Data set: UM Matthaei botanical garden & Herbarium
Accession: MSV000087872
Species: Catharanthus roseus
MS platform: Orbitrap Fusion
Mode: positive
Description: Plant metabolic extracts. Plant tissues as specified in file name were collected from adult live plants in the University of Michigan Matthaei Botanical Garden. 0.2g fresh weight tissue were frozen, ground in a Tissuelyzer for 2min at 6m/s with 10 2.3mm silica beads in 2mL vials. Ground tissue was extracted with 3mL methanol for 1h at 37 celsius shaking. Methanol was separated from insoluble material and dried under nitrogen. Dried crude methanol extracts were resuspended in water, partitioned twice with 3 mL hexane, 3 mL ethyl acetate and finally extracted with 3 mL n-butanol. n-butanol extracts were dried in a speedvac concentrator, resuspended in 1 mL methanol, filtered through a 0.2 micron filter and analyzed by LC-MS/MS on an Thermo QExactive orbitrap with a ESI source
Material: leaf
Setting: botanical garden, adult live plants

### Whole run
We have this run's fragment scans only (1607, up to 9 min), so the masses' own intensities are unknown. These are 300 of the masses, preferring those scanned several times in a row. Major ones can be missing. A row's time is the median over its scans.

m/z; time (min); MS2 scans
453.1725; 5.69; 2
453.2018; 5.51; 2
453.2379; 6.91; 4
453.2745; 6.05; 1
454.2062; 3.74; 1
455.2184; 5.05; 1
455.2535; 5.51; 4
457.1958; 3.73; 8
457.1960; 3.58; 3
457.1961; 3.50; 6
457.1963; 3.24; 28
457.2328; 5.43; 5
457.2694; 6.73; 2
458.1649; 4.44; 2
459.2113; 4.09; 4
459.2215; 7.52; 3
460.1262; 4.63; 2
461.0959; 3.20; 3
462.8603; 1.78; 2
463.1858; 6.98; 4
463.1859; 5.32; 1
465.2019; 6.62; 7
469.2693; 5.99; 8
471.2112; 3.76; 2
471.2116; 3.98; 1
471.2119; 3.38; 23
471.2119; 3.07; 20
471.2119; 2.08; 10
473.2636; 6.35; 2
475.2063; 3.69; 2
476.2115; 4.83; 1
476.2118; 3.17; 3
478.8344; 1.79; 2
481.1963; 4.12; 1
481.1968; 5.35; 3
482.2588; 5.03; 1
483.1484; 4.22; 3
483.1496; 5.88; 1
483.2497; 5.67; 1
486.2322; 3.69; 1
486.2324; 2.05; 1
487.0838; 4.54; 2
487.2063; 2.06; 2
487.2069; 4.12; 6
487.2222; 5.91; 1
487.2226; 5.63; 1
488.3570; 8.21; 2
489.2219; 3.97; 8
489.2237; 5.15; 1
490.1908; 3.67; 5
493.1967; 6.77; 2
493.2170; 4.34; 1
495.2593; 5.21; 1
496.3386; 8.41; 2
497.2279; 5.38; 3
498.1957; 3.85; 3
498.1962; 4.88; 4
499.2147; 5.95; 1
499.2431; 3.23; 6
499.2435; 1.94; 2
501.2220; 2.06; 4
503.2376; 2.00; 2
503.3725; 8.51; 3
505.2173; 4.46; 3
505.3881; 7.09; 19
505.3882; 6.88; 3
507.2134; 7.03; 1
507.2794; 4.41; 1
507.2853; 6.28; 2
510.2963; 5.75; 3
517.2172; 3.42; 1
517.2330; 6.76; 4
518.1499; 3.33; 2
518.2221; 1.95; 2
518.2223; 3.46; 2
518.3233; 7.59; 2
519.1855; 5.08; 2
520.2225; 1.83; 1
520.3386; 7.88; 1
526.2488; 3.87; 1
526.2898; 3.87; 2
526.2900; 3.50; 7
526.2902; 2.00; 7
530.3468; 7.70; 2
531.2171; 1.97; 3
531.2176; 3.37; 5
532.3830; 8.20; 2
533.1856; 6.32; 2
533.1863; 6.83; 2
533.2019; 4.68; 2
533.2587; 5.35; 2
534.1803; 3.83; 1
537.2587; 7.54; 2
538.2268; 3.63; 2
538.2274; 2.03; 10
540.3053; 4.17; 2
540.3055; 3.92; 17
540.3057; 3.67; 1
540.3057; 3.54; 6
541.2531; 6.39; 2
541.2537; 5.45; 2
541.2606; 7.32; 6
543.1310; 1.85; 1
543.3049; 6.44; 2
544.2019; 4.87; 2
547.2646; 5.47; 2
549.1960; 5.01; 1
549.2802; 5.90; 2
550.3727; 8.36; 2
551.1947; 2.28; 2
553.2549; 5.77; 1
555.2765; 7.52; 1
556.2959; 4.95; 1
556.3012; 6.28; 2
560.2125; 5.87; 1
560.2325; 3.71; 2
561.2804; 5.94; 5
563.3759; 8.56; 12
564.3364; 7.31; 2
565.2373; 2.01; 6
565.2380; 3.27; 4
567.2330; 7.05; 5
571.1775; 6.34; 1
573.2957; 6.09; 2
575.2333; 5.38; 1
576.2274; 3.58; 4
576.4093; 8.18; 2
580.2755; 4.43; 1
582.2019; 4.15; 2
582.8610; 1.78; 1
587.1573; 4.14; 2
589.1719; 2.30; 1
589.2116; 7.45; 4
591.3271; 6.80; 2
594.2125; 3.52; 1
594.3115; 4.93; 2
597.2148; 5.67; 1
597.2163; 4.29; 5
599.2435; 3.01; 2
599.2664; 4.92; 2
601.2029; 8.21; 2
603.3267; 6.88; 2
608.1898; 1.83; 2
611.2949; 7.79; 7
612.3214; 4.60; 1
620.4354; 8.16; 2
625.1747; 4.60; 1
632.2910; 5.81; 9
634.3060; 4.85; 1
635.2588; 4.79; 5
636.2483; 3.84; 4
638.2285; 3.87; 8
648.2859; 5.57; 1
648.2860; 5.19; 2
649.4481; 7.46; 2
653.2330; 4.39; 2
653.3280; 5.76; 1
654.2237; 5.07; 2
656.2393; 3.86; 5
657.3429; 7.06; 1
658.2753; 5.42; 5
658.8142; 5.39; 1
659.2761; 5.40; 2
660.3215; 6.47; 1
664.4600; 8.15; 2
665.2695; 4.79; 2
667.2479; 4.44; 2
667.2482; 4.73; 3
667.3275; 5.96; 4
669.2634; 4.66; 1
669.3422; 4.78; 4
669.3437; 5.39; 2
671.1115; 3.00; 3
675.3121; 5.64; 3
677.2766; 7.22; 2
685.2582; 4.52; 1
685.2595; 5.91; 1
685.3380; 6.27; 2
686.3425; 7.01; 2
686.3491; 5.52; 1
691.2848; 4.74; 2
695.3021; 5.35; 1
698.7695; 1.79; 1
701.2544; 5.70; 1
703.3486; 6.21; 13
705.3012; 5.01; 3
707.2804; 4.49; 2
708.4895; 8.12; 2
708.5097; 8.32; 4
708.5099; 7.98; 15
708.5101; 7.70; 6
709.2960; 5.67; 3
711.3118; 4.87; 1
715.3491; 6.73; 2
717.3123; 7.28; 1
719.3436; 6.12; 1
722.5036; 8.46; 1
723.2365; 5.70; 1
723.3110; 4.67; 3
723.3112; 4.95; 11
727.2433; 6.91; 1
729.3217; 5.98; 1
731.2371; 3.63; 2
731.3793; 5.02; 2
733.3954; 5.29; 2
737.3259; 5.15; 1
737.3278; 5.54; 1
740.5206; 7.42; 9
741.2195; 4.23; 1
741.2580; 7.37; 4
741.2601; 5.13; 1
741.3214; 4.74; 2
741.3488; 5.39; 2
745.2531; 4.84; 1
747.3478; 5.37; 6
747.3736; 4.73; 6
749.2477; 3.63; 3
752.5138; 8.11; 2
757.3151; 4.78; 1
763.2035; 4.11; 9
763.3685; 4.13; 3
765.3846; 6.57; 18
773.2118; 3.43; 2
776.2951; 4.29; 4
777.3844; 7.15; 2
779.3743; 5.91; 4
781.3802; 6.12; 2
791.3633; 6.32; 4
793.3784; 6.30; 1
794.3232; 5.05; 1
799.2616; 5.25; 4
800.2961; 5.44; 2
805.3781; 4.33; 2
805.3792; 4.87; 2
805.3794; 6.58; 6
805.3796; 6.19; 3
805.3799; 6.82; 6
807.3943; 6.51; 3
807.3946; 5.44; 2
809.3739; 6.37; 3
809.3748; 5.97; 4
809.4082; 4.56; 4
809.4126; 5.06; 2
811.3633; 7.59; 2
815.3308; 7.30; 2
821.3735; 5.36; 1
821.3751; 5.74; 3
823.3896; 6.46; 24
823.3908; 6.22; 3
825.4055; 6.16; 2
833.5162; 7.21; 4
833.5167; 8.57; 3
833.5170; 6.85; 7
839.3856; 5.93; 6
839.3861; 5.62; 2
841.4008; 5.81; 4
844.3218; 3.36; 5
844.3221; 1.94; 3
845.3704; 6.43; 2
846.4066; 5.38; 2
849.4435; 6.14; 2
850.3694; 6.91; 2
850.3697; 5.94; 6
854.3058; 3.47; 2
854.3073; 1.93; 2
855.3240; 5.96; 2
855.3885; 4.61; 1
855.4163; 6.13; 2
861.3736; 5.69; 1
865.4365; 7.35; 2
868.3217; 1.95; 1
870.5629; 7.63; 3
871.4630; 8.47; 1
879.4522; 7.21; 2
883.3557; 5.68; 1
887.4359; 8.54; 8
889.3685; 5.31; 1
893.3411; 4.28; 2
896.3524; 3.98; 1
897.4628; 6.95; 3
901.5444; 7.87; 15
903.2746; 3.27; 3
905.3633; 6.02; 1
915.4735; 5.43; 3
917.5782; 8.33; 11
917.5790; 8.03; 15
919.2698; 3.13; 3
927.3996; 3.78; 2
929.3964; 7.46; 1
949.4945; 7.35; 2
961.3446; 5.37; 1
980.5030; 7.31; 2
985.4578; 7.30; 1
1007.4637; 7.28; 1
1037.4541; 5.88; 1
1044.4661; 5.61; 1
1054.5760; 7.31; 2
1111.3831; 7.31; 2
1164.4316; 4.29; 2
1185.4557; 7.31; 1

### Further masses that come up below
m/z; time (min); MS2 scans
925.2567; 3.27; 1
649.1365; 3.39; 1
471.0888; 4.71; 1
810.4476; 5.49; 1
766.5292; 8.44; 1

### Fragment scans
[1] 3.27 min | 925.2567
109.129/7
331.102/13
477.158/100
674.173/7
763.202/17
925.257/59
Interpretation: [M+Na]+ of C39H50O24; a weak lead is CC1OC(OCC2OC(Oc3c(-c4ccc(O)cc4)oc4cc(OC5OC(CO)C(O)C(O)C5O)cc(O)c4c3=O)C(OC3OC(C)C(O)C(O)C3O)C(O)C2O)C(O)C(O)C1O or something close to it. Confidence 0.53.
Assigned peaks: 925.257 C39H50NaO24+ (precursor); 477.158 C18H30NaO13+
Chance of each structure for C39H50O24 [M+Na]+: CC1OC(OCC2OC(Oc3c(-c4ccc(O)cc4)oc4cc(OC5OC(CO)C(O)C(O)C5O)cc(O)c4c3=O)C(OC3OC(C)C(O)C(O)C3O)C(O)C2O)C(O)C(O)C1O 0.13; CC1OC(OC2C(C)OC(OCC3OC(Oc4c(-c5ccc(O)cc5)oc5cc(OC6OC(CO)C(O)C(O)C6O)cc(O)c5c4=O)C(O)C(O)C3O)C(O)C2O)C(O)C(O)C1O (in silico) 0.03; none of these 0.84

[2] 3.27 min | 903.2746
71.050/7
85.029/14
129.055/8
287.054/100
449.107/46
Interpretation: Elutes with scan 1, and the two masses fit one molecule, C39H50O24, as [M+Na]+ there and [M+H]+ here. Without that clue: Level 2: C39H50O24 | [M+H]+ | C1(O)C(O)C(CO)OC(Oc2cc(O)c3c(=O)c(OC4OC(COC5OC(C)C(O)C(O)C5O)C(O)C(O)C4O)c(-c4ccc(O)cc4)oc3c2)C1OC1OC(C)C(O)C(O)C1O Stereochemistry is not determined.
Assigned peaks: 449.107 C21H21O11+; 287.054 C15H11O6+; 129.055 C6H9O3+; 85.029 C4H5O2+; 71.050 C4H7O+

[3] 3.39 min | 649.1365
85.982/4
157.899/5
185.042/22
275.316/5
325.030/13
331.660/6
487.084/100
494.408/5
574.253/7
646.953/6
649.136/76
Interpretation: [M+Na]+ of C27H30O17; a weak lead is q-Gal-glu, O=c1c(OC2OC(CO)C(O)C(O)C2O)c(-c2ccc(O)c(O)c2)oc2cc(OC3OC(CO)C(O)C(O)C3O)cc(O)c12 or something close to it. Confidence 0.52. Class: Flavonoids.
Assigned peaks: 649.136 C27H30NaO17+ (precursor); 487.084 C21H20NaO12+; 185.042 C6H10NaO5+

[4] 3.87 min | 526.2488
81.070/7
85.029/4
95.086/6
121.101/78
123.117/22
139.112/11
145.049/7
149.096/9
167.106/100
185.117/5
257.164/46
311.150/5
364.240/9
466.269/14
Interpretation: [M+NH4]+ of C22H36O13; a weak lead is CC(=CCOC1OC(CO)C(O)C(O)C1O)CCC=C(C)C(=O)OC1OC(CO)C(O)C(O)C1O or something close to it. Confidence 0.51.
Assigned peaks: 185.117 C10H17O3+; 167.106 C10H15O2+; 149.096 C10H13O+; 145.049 C6H9O4+; 139.112 C9H15O+; 123.117 C9H15+; 121.101 C9H13+; 95.086 C7H11+; 85.029 C4H5O2+; 81.070 C6H9+
Chance of each structure for C22H36O13 [M+NH4]+: CC(=CCOC1OC(CO)C(O)C(O)C1O)CCC=C(C)C(=O)OC1OC(CO)C(O)C(O)C1O 0.20; 6-O-Oleuropeoylsucrose, CC(C)(O)C1CC=C(C(=O)OCC2OC(OC3(CO)OC(CO)C(O)C3O)C(O)C(O)C2O)CC1 0.03; none of these 0.77

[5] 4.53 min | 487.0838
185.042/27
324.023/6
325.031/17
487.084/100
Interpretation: [M+Na]+ of C21H20O12; a weak lead is Hyperoside, O=c1c(OC2OC(CO)C(O)C(O)C2O)c(-c2ccc(O)c(O)c2)oc2cc(O)cc(O)c12 or something close to it. Confidence 0.65.
Assigned peaks: 487.084 C21H20NaO12+ (precursor); 325.031 C15H10NaO7+; 324.023 C15H9NaO7+•; 185.042 C6H10NaO5+

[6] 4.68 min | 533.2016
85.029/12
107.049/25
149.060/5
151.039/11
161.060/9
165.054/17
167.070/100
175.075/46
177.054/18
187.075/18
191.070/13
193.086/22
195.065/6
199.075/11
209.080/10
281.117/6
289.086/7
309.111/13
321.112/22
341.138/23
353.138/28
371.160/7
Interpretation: [M+H-H2O]+ of C27H34O12; a weak lead is COc1cc(C2Oc3c(OC)cc(C=CCO)cc3C2COC2OC(CO)C(O)C(O)C2O)cc(OC)c1O or something close to it. Confidence 0.51.
Assigned peaks: 353.138 C21H21O5+; 341.138 C20H21O5+; 321.112 C20H17O4+; 309.111 C19H17O4+; 289.086 C19H13O3+; 281.117 C18H17O3+; 209.080 C11H13O4+; 199.075 C13H11O2+; 195.065 C10H11O4+; 193.086 C11H13O3+; 191.070 C11H11O3+; 187.075 C12H11O2+; 177.054 C10H9O3+; 175.075 C11H11O2+; 167.070 C9H11O3+; 165.054 C9H9O3+; 161.060 C10H9O2+; 151.039 C8H7O3+; 149.060 C9H9O2+; 107.049 C7H7O+; 85.029 C4H5O2+

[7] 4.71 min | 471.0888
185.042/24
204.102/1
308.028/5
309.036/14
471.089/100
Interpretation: [M+Na]+ of C21H20O11; probably Kaempferol-3-O-glucoside, O=c1c(OC2OC(CO)C(O)C(O)C2O)c(-c2ccc(O)cc2)oc2cc(O)cc(O)c12 or a near isomer. Confidence 0.81.
Assigned peaks: 471.089 C21H20NaO11+ (precursor); 309.036 C15H10NaO6+; 308.028 C15H9NaO6+•; 185.042 C6H10NaO5+

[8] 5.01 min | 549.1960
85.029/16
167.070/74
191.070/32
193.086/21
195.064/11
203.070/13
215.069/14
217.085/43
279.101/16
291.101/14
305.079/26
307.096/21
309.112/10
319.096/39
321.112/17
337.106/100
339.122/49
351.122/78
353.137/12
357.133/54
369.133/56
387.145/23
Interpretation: [M+H]+ of C27H32O12; a weak lead is COc1cc(C2Oc3c(OC)cc(C=CC=O)cc3C2COC2OC(CO)C(O)C(O)C2O)cc(OC)c1O or something close to it. Confidence 0.51. Class: 2-arylbenzofuran flavonoids.
Assigned peaks: 387.145 C21H23O7+; 369.133 C21H21O6+; 357.133 C20H21O6+; 353.137 C21H21O5+; 351.122 C21H19O5+; 339.122 C20H19O5+; 337.106 C20H17O5+; 321.112 C20H17O4+; 309.112 C19H17O4+; 307.096 C19H15O4+; 291.101 C19H15O3+; 279.101 C18H15O3+; 217.085 C13H13O3+; 203.070 C12H11O3+; 193.086 C11H13O3+; 191.070 C11H11O3+; 167.070 C9H11O3+; 85.029 C4H5O2+
Chance of each structure for C27H32O12 [M+H]+: COc1cc(C2Oc3c(OC)cc(C=CC=O)cc3C2COC2OC(CO)C(O)C(O)C2O)cc(OC)c1O 0.27; none of these 0.73

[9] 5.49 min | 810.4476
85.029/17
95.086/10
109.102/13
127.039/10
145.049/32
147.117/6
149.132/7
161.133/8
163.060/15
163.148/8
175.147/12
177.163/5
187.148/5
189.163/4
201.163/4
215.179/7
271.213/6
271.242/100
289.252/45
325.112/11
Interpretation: [M+NH4]+ of C38H64O17; a weak lead is Lyciumoside II, C=CC(C)(CCC=C(C)CCC=C(C)CCC=C(C)COC1OC(CO)C(O)C(O)C1OC1OC(CO)C(O)C(O)C1O)OC1OC(CO)C(O)C(O)C1O or something close to it. Confidence 0.67.
Assigned peaks: 325.112 C12H21O10+; 289.252 C20H33O+; 271.242 C20H31+; 215.179 C16H23+; 201.163 C15H21+; 189.163 C14H21+; 187.148 C14H19+; 163.148 C12H19+; 163.060 C6H11O5+; 161.133 C12H17+; 149.132 C11H17+; 147.117 C11H15+; 145.049 C6H9O4+; 127.039 C6H7O3+; 109.102 C8H13+; 95.086 C7H11+; 85.029 C4H5O2+

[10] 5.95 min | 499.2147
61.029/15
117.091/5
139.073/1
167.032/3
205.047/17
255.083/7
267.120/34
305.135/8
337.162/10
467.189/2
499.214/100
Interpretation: [M+Na]+ of C22H36O11; a weak lead is C=CC1C(OC2OC(CO)C(O)C(O)C2O)OC=C(C(=O)OC)C1CC(OC)OCCCC or something close to it. Confidence 0.59. Class: Prenol lipids.
Assigned peaks: 499.214 C22H36NaO11+ (precursor); 467.189 C21H32NaO10+ loss of CH4O; 337.162 C16H26NaO6+; 305.135 C15H22NaO5+; 267.120 C12H20NaO5+; 255.083 C10H16NaO6+; 205.047 C9H10NaO4+; 167.032 C6H8NaO4+; 139.073 C6H12NaO2+; 117.091 C6H13O2+; 61.029 C2H5O2+

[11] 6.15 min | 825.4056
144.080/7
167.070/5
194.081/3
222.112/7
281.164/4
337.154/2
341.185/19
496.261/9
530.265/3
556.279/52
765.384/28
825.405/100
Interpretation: C46H56N4O10, [M+H]+: CCC(=O)CC1CN(C=O)CCc2c([nH]c3ccccc23)C(C(=O)OC)(c2cc3c(cc2OC)N(C)C2C(O)(C(=O)OC)C(OC(C)=O)C4(CC)C=CCN5CCC32C54)C1 or an isomer (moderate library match).
Assigned peaks: 825.405 C46H57N4O10+ (precursor); 765.384 C44H53N4O8+ loss of C2H4O2; 556.279 C33H38N3O5+; 496.261 C31H34N3O3+; 341.185 C20H25N2O3+; 337.154 C20H21N2O3+; 281.164 C18H21N2O+; 222.112 C12H16NO3+; 194.081 C10H12NO3+; 167.070 C9H11O3+; 144.080 C10H10N+

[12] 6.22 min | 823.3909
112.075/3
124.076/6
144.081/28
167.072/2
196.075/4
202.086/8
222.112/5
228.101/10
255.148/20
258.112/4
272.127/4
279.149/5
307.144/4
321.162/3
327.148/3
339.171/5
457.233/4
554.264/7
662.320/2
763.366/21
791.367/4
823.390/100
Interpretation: [M+H]+ of C46H54N4O10; a weak lead is CCC1=CN(C=O)CCc2c([nH]c3ccccc23)C(C(=O)OC)(c2cc3c(cc2OC)N(C)C2C(O)(C(=O)OC)C(OC(C)=O)C4(CC)C=CCN5CCC32C54)CC(=O)C1 or something close to it. Confidence 0.52.
Assigned peaks: 823.390 C46H55N4O10+ (precursor); 791.367 C45H51N4O9+ loss of CH4O; 554.264 C33H36N3O5+; 457.233 C25H33N2O6+; 339.171 C20H23N2O3+; 327.148 C22H19N2O+; 321.162 C20H21N2O2+; 307.144 C19H19N2O2+; 279.149 C18H19N2O+; 258.112 C15H16NO3+; 255.148 C16H19N2O+; 228.101 C14H14NO2+; 222.112 C12H16NO3+; 202.086 C12H12NO2+; 196.075 C11H8N4+•; 144.081 C10H10N+; 124.076 C7H10NO+; 112.075 C6H10NO+
Chance of each structure for C46H54N4O10 [M+H]+: CCC1=CN(C=O)CCc2c([nH]c3ccccc23)C(C(=O)OC)(c2cc3c(cc2OC)N(C)C2C(O)(C(=O)OC)C(OC(C)=O)C4(CC)C=CCN5CCC32C54)CC(=O)C1 0.20; CCC12OC1C1CN(CCc3c([nH]c4ccccc34)C(C(=O)OC)(c3cc4c(cc3OC)N(C)C3C(O)(C(=O)OC)C(OC(C)=O)C5(CC)C=CCN6CCC43C65)C1)C2=O 0.07; none of these 0.73

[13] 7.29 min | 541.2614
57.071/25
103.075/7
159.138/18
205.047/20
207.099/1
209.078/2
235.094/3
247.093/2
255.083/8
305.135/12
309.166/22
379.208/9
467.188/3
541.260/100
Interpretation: [M+Na]+ of C25H42O11; a weak lead is C=CC1C(OC2OC(CO)C(O)C(O)C2O)OC=C(C(=O)OC)C1CC(OCCCC)OCCCC or something close to it. Confidence 0.68. Class: Prenol lipids.
Assigned peaks: 541.260 C25H42NaO11+ (precursor); 467.188 C21H32NaO10+ loss of C4H10O; 379.208 C19H32NaO6+; 309.166 C15H26NaO5+; 305.135 C15H22NaO5+; 255.083 C10H16NaO6+; 247.093 C12H16NaO4+; 235.094 C11H16NaO4+; 209.078 C9H14NaO4+; 207.099 C10H16NaO3+; 205.047 C9H10NaO4+; 159.138 C9H19O2+; 103.075 C5H11O2+; 57.071 C4H9+

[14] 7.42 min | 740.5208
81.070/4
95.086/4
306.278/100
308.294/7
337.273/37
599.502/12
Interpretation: [M+H]+ of C41H74NO8P; probably LNAPE 18:2/N-18:2, CCCCCC=CCC=CCCCCCCCC(=O)NCCOP(=O)(O)OCC(O)COC(=O)CCCCCCCC=CCC=CCCCCC or a near isomer. Confidence 0.71.
Assigned peaks: 599.502 C39H67O4+; 337.273 C21H37O3+; 308.294 C20H38NO+; 306.278 C20H36NO+; 95.086 C7H11+; 81.070 C6H9+

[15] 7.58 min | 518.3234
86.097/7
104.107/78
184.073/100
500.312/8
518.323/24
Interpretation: [M+H]+ of LPC 18:3, C26H48NO7P (rule-based lipid annotation). The chain is known only by its carbons and double bonds.
Assigned peaks: 518.323 C26H49NO7P+ (precursor); 500.312 C26H47NO6P+ loss of H2O; 184.073 C5H15NO4P+; 104.107 C5H14NO+; 86.097 C5H12N+

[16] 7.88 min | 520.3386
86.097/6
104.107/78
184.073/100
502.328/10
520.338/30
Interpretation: lysophosphatidylcholine; LPC 18:2; C26H50NO7P; [M+H]+. Double-bond position and branching are not determined.
Assigned peaks: 520.338 C26H51NO7P+ (precursor); 502.328 C26H49NO6P+ loss of H2O; 184.073 C5H15NO4P+; 104.107 C5H14NO+; 86.097 C5H12N+

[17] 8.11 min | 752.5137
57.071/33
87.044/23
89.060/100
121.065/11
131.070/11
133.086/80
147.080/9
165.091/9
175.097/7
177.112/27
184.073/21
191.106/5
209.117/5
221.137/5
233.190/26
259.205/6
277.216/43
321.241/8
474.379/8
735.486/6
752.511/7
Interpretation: Likely CC(C)(C)CC(C)(C)c1ccc(OCCOCCOCCOCCOCCOCCOCCOCCOCCOCCOCCOCCO)cc1 (C38H70O13, [M+NH4]+). Confidence 0.73.
Assigned peaks: 752.511 C38H74NO13+ (precursor); 735.486 C38H71O13+ loss of NH3; 474.379 C26H52NO6+; 321.241 C20H33O3+; 277.216 C18H29O2+; 259.205 C18H27O+; 233.190 C16H25O+; 209.117 C12H17O3+; 191.106 C12H15O2+; 177.112 C8H17O4+; 175.097 C8H15O4+; 165.091 C10H13O2+; 147.080 C10H11O+; 133.086 C6H13O3+; 131.070 C6H11O3+; 121.065 C8H9O+; 89.060 C4H9O2+; 87.044 C4H7O2+; 57.071 C4H9+
Chance of each structure for C38H70O13 [M+NH4]+: CC(C)(C)CC(C)(C)c1ccc(OCCOCCOCCOCCOCCOCCOCCOCCOCCOCCOCCOCCO)cc1 0.73; CCCCCCCCc1ccc(OCCOCCOCCOCCOCCOCCOCCOCCOCCOCCOCCOCCO)cc1 0.04; none of these 0.23

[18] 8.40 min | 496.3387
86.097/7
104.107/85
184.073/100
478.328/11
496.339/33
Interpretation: lysophosphatidylcholine; LPC 16:0; C24H50NO7P; [M+H]+.
Assigned peaks: 496.339 C24H51NO7P+ (precursor); 478.328 C24H49NO6P+ loss of H2O; 184.073 C5H15NO4P+; 104.107 C5H14NO+; 86.097 C5H12N+

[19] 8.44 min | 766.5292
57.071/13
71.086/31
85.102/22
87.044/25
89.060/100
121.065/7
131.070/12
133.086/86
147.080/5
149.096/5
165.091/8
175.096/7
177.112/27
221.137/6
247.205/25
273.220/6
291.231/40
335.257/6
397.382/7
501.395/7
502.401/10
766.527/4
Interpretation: [M+NH4]+ of C39H72O13; a weak lead is CCCCCCCCCc1ccc(OCCOCCOCCOCCOCCOCCOCCOCCOCCOCCOCCOCCO)cc1 or something close to it. Confidence 0.52.
Assigned peaks: 766.527 C39H76NO13+ (precursor); 397.382 C29H49+; 335.257 C21H35O3+; 291.231 C19H31O2+; 247.205 C17H27O+; 177.112 C8H17O4+; 175.096 C8H15O4+; 165.091 C10H13O2+; 149.096 C10H13O+; 147.080 C10H11O+; 133.086 C6H13O3+; 131.070 C6H11O3+; 121.065 C8H9O+; 89.060 C4H9O2+; 87.044 C4H7O2+; 85.102 C6H13+; 71.086 C5H11+; 57.071 C4H9+
Chance of each structure for C39H72O13 [M+NH4]+: CCCCCCCCCc1ccc(OCCOCCOCCOCCOCCOCCOCCOCCOCCOCCOCCOCCO)cc1 0.33; CCCCCCC(C)(C)c1ccc(OCCOCCOCCOCCOCCOCCOCCOCCOCCOCCOCCOCCO)cc1 0.04; none of these 0.63

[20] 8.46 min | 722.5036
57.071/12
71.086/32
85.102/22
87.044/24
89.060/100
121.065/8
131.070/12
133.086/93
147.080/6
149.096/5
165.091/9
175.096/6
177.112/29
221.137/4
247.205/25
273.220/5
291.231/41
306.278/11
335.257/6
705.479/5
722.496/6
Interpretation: [M+NH4]+ of C37H68O12; a weak lead is CCCCCCCCCc1ccc(OCCOCCOCCOCCOCCOCCOCCOCCOCCOCCOCCO)cc1 or something close to it. Confidence 0.52.
Assigned peaks: 705.479 C37H69O12+ loss of NH3; 335.257 C21H35O3+; 306.278 C20H36NO+; 291.231 C19H31O2+; 247.205 C17H27O+; 177.112 C8H17O4+; 175.096 C8H15O4+; 165.091 C10H13O2+; 149.096 C10H13O+; 147.080 C10H11O+; 133.086 C6H13O3+; 131.070 C6H11O3+; 121.065 C8H9O+; 89.060 C4H9O2+; 87.044 C4H7O2+; 85.102 C6H13+; 71.086 C5H11+; 57.071 C4H9+
Chance of each structure for C37H68O12 [M+NH4]+: CCCCCCCCCc1ccc(OCCOCCOCCOCCOCCOCCOCCOCCOCCOCCOCCO)cc1 0.37; CCCCCCC(C)(C)c1ccc(OCCOCCOCCOCCOCCOCCOCCOCCOCCOCCOCCO)cc1 0.11; CCC(C)CCC(CC)c1ccc(OCCOCCOCCOCCOCCOCCOCCOCCOCCOCCOCCO)cc1 0.06; none of these 0.46

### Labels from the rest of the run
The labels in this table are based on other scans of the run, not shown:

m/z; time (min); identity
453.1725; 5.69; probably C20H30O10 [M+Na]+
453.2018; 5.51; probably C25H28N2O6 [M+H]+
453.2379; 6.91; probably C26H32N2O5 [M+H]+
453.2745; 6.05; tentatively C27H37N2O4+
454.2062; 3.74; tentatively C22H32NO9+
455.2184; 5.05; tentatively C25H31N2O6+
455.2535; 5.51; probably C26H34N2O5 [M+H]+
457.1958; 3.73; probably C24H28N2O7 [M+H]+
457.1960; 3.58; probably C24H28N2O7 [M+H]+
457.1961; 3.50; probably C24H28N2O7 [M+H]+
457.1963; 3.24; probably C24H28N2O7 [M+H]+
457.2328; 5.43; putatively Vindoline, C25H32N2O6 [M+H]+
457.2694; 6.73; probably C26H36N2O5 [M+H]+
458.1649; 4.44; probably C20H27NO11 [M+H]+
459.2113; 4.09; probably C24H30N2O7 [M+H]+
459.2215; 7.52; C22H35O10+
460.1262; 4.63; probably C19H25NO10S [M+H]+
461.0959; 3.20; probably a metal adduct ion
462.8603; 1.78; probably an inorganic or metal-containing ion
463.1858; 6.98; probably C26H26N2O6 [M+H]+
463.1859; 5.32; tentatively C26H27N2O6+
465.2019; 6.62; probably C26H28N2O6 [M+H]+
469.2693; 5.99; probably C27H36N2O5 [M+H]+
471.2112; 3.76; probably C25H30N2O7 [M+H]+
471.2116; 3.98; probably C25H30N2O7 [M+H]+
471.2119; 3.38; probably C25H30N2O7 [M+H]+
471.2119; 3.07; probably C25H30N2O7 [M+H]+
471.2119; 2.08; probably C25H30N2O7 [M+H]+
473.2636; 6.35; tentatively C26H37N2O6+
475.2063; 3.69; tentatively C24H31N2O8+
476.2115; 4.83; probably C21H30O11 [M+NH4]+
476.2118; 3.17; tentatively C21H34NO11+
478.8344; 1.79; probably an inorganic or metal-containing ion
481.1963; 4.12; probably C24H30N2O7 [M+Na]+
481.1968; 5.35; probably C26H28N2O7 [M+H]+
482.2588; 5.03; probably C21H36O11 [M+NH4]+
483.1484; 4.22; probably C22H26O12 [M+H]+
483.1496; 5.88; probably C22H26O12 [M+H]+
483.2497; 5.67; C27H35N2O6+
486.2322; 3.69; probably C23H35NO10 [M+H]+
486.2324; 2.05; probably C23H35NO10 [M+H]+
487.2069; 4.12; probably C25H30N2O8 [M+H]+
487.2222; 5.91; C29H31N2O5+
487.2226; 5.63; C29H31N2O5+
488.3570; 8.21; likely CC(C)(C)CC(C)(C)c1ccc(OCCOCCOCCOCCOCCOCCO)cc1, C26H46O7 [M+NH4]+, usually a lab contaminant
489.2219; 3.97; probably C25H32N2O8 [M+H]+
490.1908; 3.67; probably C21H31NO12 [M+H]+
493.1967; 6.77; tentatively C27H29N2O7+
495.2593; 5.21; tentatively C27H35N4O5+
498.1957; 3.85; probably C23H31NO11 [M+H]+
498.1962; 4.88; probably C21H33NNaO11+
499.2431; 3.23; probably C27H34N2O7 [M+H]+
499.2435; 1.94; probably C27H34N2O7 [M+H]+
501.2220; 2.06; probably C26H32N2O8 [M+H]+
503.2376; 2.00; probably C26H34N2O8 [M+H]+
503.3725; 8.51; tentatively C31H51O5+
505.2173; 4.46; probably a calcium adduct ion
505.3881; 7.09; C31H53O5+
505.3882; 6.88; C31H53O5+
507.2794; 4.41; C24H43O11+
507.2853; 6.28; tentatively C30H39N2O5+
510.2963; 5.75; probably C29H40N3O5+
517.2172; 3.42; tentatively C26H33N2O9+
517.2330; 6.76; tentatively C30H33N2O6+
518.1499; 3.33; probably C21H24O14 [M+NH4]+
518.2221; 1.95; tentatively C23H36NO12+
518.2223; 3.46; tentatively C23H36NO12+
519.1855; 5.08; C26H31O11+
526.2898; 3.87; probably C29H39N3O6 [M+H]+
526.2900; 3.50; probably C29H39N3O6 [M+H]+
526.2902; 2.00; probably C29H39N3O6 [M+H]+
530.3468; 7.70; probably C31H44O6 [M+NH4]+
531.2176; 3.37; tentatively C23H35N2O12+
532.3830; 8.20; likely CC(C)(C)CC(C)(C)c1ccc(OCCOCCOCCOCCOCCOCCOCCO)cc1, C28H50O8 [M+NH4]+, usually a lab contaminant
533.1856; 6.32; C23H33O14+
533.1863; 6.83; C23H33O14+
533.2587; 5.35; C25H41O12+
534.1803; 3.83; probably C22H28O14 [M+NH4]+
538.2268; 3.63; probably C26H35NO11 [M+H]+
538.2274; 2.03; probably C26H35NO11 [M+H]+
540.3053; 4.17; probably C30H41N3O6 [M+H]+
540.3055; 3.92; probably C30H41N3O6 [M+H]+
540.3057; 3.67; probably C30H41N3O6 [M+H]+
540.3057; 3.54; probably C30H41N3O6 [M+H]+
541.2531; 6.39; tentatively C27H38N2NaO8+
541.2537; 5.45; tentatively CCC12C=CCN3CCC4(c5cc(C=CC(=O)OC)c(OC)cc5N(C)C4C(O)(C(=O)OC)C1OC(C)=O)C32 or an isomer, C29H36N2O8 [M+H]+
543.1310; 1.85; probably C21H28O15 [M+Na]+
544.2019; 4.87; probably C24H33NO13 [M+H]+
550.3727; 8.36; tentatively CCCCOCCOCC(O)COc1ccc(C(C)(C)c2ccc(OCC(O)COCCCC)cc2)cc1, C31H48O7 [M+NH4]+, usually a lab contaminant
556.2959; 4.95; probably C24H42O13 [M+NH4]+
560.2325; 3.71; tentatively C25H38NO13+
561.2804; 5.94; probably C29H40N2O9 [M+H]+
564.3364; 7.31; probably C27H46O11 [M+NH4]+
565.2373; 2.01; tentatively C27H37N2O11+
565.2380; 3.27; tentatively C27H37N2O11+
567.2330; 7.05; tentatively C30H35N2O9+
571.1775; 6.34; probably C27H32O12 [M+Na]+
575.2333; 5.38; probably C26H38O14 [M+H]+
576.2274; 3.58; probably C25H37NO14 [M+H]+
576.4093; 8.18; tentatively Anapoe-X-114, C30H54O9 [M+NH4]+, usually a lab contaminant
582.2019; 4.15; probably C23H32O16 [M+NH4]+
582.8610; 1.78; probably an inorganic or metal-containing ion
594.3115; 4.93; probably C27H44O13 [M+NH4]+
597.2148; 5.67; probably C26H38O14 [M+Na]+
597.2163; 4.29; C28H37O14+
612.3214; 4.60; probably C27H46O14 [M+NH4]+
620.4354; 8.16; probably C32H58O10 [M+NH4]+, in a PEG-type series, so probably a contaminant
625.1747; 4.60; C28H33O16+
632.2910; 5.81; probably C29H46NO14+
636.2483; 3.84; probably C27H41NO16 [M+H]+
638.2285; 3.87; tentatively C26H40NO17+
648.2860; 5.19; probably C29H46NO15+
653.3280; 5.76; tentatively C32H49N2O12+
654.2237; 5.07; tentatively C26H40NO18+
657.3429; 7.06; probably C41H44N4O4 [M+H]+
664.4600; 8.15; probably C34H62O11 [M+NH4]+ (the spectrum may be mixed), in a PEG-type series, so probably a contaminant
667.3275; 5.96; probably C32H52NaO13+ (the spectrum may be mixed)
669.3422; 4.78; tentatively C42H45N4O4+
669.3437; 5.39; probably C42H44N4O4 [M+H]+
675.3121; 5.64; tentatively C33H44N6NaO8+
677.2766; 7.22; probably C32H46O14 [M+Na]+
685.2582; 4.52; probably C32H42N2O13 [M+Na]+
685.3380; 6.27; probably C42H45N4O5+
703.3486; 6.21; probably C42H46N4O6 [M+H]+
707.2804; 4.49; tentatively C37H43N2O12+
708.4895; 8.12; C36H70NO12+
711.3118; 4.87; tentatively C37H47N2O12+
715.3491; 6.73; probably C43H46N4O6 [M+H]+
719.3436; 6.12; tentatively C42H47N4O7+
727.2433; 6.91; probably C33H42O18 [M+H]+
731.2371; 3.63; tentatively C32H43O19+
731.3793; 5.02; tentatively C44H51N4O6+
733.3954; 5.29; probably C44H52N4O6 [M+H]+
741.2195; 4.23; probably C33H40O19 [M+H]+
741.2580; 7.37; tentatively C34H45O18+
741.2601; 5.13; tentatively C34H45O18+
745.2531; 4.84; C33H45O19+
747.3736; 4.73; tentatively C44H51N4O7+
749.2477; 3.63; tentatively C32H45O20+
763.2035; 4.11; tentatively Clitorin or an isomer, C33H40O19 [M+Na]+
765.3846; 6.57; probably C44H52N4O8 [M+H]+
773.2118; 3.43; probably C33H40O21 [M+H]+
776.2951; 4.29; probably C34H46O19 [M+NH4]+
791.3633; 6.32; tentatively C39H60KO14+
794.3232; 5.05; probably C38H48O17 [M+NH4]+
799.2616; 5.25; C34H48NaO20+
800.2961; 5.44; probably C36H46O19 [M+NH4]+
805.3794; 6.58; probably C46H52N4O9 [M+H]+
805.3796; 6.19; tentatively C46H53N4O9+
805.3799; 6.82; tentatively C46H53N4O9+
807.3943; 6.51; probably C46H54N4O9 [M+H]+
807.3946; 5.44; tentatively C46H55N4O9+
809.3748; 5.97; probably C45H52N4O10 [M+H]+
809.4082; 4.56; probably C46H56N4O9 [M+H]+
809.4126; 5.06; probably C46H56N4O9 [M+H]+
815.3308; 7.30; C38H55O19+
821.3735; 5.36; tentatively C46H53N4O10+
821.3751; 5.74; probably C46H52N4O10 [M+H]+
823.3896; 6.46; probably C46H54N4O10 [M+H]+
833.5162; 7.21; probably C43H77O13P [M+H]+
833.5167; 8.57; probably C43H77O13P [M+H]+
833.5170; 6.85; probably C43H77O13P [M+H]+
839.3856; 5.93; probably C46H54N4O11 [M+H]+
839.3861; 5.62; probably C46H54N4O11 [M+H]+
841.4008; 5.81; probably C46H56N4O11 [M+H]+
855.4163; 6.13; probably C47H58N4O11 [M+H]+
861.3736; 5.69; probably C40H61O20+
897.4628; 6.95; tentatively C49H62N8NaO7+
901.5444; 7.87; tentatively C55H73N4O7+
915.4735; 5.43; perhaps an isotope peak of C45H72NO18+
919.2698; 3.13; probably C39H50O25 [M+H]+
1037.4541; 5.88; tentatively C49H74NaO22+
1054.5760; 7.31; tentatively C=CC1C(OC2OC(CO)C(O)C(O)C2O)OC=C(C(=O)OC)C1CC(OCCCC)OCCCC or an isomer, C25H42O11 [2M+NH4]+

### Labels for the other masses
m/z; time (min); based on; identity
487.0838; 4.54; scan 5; tentatively Hyperoside or an isomer, C21H20O12 [M+Na]+
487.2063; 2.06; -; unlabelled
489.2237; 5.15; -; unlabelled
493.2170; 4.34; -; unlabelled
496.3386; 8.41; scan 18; LPC 16:0, C24H50NO7P [M+H]+
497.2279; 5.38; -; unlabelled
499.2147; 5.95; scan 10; tentatively C=CC1C(OC2OC(CO)C(O)C(O)C2O)OC=C(C(=O)OC)C1CC(OC)OCCCC or an isomer, C22H36O11 [M+Na]+
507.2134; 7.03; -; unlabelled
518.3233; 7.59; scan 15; LPC 18:3, C26H48NO7P [M+H]+
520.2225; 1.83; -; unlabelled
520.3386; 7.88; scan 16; LPC 18:2, C26H50NO7P [M+H]+
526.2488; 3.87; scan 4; tentatively CC(=CCOC1OC(CO)C(O)C(O)C1O)CCC=C(C)C(=O)OC1OC(CO)C(O)C(O)C1O or an isomer, C22H36O13 [M+NH4]+
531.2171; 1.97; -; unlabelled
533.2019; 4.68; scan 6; tentatively COc1cc(C2Oc3c(OC)cc(C=CCO)cc3C2COC2OC(CO)C(O)C(O)C2O)cc(OC)c1O or an isomer, C27H34O12 [M+H-H2O]+
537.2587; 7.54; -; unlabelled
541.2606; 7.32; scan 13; tentatively C=CC1C(OC2OC(CO)C(O)C(O)C2O)OC=C(C(=O)OC)C1CC(OCCCC)OCCCC or an isomer, C25H42O11 [M+Na]+
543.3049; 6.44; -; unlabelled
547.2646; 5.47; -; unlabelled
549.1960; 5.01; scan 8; tentatively COc1cc(C2Oc3c(OC)cc(C=CC=O)cc3C2COC2OC(CO)C(O)C(O)C2O)cc(OC)c1O or an isomer, C27H32O12 [M+H]+
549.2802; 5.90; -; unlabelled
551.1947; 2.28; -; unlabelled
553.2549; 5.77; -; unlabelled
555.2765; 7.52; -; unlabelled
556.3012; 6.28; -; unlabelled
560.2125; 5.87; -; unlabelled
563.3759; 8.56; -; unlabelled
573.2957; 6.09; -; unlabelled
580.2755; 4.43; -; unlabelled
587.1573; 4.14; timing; probably [M+Na]+ of the molecule that gives 582.2019 (C23H32O16)
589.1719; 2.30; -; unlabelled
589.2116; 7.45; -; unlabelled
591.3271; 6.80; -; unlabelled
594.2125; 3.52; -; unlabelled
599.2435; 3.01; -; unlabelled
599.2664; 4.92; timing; probably [M+Na]+ of the molecule that gives 594.3115 (C27H44O13)
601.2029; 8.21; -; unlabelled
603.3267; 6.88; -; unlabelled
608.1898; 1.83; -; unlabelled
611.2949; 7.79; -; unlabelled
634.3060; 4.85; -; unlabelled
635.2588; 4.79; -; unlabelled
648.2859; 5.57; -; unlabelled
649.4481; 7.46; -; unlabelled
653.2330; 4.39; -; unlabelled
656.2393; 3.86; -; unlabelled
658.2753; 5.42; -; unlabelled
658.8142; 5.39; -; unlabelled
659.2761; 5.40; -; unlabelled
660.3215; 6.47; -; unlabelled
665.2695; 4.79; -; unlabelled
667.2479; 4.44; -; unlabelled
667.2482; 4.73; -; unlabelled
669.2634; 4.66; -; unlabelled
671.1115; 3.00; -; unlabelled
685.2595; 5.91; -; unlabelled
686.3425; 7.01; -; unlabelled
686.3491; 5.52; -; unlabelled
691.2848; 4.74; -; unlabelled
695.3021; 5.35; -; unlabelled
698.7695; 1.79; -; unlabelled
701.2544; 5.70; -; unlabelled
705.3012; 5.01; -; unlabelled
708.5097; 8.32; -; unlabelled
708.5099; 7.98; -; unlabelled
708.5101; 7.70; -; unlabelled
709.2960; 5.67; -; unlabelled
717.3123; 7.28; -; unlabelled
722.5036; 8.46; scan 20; tentatively CCCCCCCCCc1ccc(OCCOCCOCCOCCOCCOCCOCCOCCOCCOCCOCCO)cc1 or an isomer, C37H68O12 [M+NH4]+, usually a lab contaminant
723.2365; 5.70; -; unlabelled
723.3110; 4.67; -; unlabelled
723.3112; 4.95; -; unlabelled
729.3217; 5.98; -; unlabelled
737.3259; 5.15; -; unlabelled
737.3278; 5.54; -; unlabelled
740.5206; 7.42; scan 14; likely LNAPE 18:2/N-18:2 or an isomer, C41H74NO8P [M+H]+
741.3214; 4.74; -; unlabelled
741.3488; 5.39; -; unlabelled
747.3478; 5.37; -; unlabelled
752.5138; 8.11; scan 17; likely CC(C)(C)CC(C)(C)c1ccc(OCCOCCOCCOCCOCCOCCOCCOCCOCCOCCOCCOCCO)cc1, C38H70O13 [M+NH4]+, usually a lab contaminant
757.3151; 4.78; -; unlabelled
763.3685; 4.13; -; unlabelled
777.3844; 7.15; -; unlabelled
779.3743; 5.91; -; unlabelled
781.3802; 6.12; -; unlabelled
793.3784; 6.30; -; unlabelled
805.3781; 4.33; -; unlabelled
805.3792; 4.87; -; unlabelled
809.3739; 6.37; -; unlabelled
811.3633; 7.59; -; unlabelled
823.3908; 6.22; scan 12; tentatively CCC1=CN(C=O)CCc2c([nH]c3ccccc23)C(C(=O)OC)(c2cc3c(cc2OC)N(C)C2C(O)(C(=O)OC)C(OC(C)=O)C4(CC)C=CCN5CCC32C54)CC(=O)C1 or an isomer, C46H54N4O10 [M+H]+
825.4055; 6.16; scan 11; tentatively CCC(=O)CC1CN(C=O)CCc2c([nH]c3ccccc23)C(C(=O)OC)(c2cc3c(cc2OC)N(C)C2C(O)(C(=O)OC)C(OC(C)=O)C4(CC)C=CCN5CCC32C54)C1 or an isomer, C46H56N4O10 [M+H]+
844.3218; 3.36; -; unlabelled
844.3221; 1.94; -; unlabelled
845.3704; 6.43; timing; probably [M+Na]+ of the molecule that gives 823.3896 (C46H54N4O10)
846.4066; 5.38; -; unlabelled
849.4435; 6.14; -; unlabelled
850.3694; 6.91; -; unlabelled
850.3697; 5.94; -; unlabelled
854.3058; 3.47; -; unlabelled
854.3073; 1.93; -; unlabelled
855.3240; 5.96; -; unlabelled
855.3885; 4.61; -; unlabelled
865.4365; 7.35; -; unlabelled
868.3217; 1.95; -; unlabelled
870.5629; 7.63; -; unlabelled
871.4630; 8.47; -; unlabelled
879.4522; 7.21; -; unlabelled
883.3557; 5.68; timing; probably [2M+Na]+ of the molecule that gives 453.1725 (C20H30O10)
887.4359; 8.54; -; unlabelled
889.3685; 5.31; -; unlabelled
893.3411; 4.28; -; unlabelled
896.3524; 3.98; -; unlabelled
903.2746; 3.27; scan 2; putatively CC1OC(OCC2OC(Oc3c(-c4ccc(O)cc4)oc4cc(OC5OC(CO)C(O)C(O)C5OC5OC(C)C(O)C(O)C5O)cc(O)c4c3=O)C(O)C(O)C2O)C(O)C(O)C1O or an isomer, C39H50O24 [M+H]+
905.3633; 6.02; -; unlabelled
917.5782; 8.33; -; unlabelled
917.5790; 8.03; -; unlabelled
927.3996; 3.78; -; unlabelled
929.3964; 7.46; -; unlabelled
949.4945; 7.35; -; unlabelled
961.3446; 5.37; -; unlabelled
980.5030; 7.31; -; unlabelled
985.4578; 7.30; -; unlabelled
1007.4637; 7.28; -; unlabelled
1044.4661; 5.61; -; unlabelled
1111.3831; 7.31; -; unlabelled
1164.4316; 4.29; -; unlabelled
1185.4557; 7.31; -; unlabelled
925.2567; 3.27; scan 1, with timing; tentatively CC1OC(OCC2OC(Oc3c(-c4ccc(O)cc4)oc4cc(OC5OC(CO)C(O)C(O)C5O)cc(O)c4c3=O)C(OC3OC(C)C(O)C(O)C3O)C(O)C2O)C(O)C(O)C1O or an isomer, C39H50O24 [M+Na]+, though it may just be [M+Na]+ of the molecule that gives 903.2746 (C39H50O24)
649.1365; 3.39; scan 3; tentatively q-Gal-glu or an isomer, C27H30O17 [M+Na]+
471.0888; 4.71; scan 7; likely Kaempferol-3-O-glucoside or an isomer, C21H20O11 [M+Na]+
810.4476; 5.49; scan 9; tentatively Lyciumoside II or an isomer, C38H64O17 [M+NH4]+
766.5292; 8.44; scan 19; tentatively CCCCCCCCCc1ccc(OCCOCCOCCOCCOCCOCCOCCOCCOCCOCCOCCOCCO)cc1 or an isomer, C39H72O13 [M+NH4]+, usually a lab contaminant

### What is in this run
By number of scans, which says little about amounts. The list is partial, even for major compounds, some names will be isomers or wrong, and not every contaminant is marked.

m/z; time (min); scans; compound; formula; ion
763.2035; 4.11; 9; tentatively Clitorin or an isomer; C33H40O19; [M+Na]+
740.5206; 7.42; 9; likely LNAPE 18:2/N-18:2 or an isomer; C41H74NO8P; [M+H]+
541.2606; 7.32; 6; tentatively C=CC1C(OC2OC(CO)C(O)C(O)C2O)OC=C(C(=O)OC)C1CC(OCCCC)OCCCC or an isomer; C25H42O11; [M+Na]+
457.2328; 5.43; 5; putatively Vindoline; C25H32N2O6; [M+H]+
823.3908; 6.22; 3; tentatively CCC1=CN(C=O)CCc2c([nH]c3ccccc23)C(C(=O)OC)(c2cc3c(cc2OC)N(C)C2C(O)(C(=O)OC)C(OC(C)=O)C4(CC)C=CCN5CCC32C54)CC(=O)C1 or an isomer; C46H54N4O10; [M+H]+
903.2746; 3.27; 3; putatively CC1OC(OCC2OC(Oc3c(-c4ccc(O)cc4)oc4cc(OC5OC(CO)C(O)C(O)C5OC5OC(C)C(O)C(O)C5O)cc(O)c4c3=O)C(O)C(O)C2O)C(O)C(O)C1O or an isomer; C39H50O24; [M+H]+
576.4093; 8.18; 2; tentatively Anapoe-X-114, usually a lab contaminant; C30H54O9; [M+NH4]+
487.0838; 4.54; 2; tentatively Hyperoside or an isomer; C21H20O12; [M+Na]+
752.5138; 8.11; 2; likely CC(C)(C)CC(C)(C)c1ccc(OCCOCCOCCOCCOCCOCCOCCOCCOCCOCCOCCOCCO)cc1, usually a lab contaminant; C38H70O13; [M+NH4]+
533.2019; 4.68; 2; tentatively COc1cc(C2Oc3c(OC)cc(C=CCO)cc3C2COC2OC(CO)C(O)C(O)C2O)cc(OC)c1O or an isomer; C27H34O12; [M+H-H2O]+
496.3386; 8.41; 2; LPC 16:0; C24H50NO7P; [M+H]+
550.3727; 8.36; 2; tentatively CCCCOCCOCC(O)COc1ccc(C(C)(C)c2ccc(OCC(O)COCCCC)cc2)cc1, usually a lab contaminant; C31H48O7; [M+NH4]+
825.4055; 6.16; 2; tentatively CCC(=O)CC1CN(C=O)CCc2c([nH]c3ccccc23)C(C(=O)OC)(c2cc3c(cc2OC)N(C)C2C(O)(C(=O)OC)C(OC(C)=O)C4(CC)C=CCN5CCC32C54)C1 or an isomer; C46H56N4O10; [M+H]+
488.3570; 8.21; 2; likely CC(C)(C)CC(C)(C)c1ccc(OCCOCCOCCOCCOCCOCCO)cc1, usually a lab contaminant; C26H46O7; [M+NH4]+
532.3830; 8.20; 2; likely CC(C)(C)CC(C)(C)c1ccc(OCCOCCOCCOCCOCCOCCOCCO)cc1, usually a lab contaminant; C28H50O8; [M+NH4]+
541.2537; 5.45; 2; tentatively CCC12C=CCN3CCC4(c5cc(C=CC(=O)OC)c(OC)cc5N(C)C4C(O)(C(=O)OC)C1OC(C)=O)C32 or an isomer; C29H36N2O8; [M+H]+
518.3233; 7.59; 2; LPC 18:3; C26H48NO7P; [M+H]+
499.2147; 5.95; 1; tentatively C=CC1C(OC2OC(CO)C(O)C(O)C2O)OC=C(C(=O)OC)C1CC(OC)OCCCC or an isomer; C22H36O11; [M+Na]+
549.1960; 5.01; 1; tentatively COc1cc(C2Oc3c(OC)cc(C=CC=O)cc3C2COC2OC(CO)C(O)C(O)C2O)cc(OC)c1O or an isomer; C27H32O12; [M+H]+
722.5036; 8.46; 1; tentatively CCCCCCCCCc1ccc(OCCOCCOCCOCCOCCOCCOCCOCCOCCOCCOCCO)cc1 or an isomer, usually a lab contaminant; C37H68O12; [M+NH4]+
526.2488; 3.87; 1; tentatively CC(=CCOC1OC(CO)C(O)C(O)C1O)CCC=C(C)C(=O)OC1OC(CO)C(O)C(O)C1O or an isomer; C22H36O13; [M+NH4]+
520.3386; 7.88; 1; LPC 18:2; C26H50NO7P; [M+H]+
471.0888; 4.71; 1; likely Kaempferol-3-O-glucoside or an isomer; C21H20O11; [M+Na]+
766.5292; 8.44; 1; tentatively CCCCCCCCCc1ccc(OCCOCCOCCOCCOCCOCCOCCOCCOCCOCCOCCOCCO)cc1 or an isomer, usually a lab contaminant; C39H72O13; [M+NH4]+
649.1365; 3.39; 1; tentatively q-Gal-glu or an isomer; C27H30O17; [M+Na]+
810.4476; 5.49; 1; tentatively Lyciumoside II or an isomer; C38H64O17; [M+NH4]+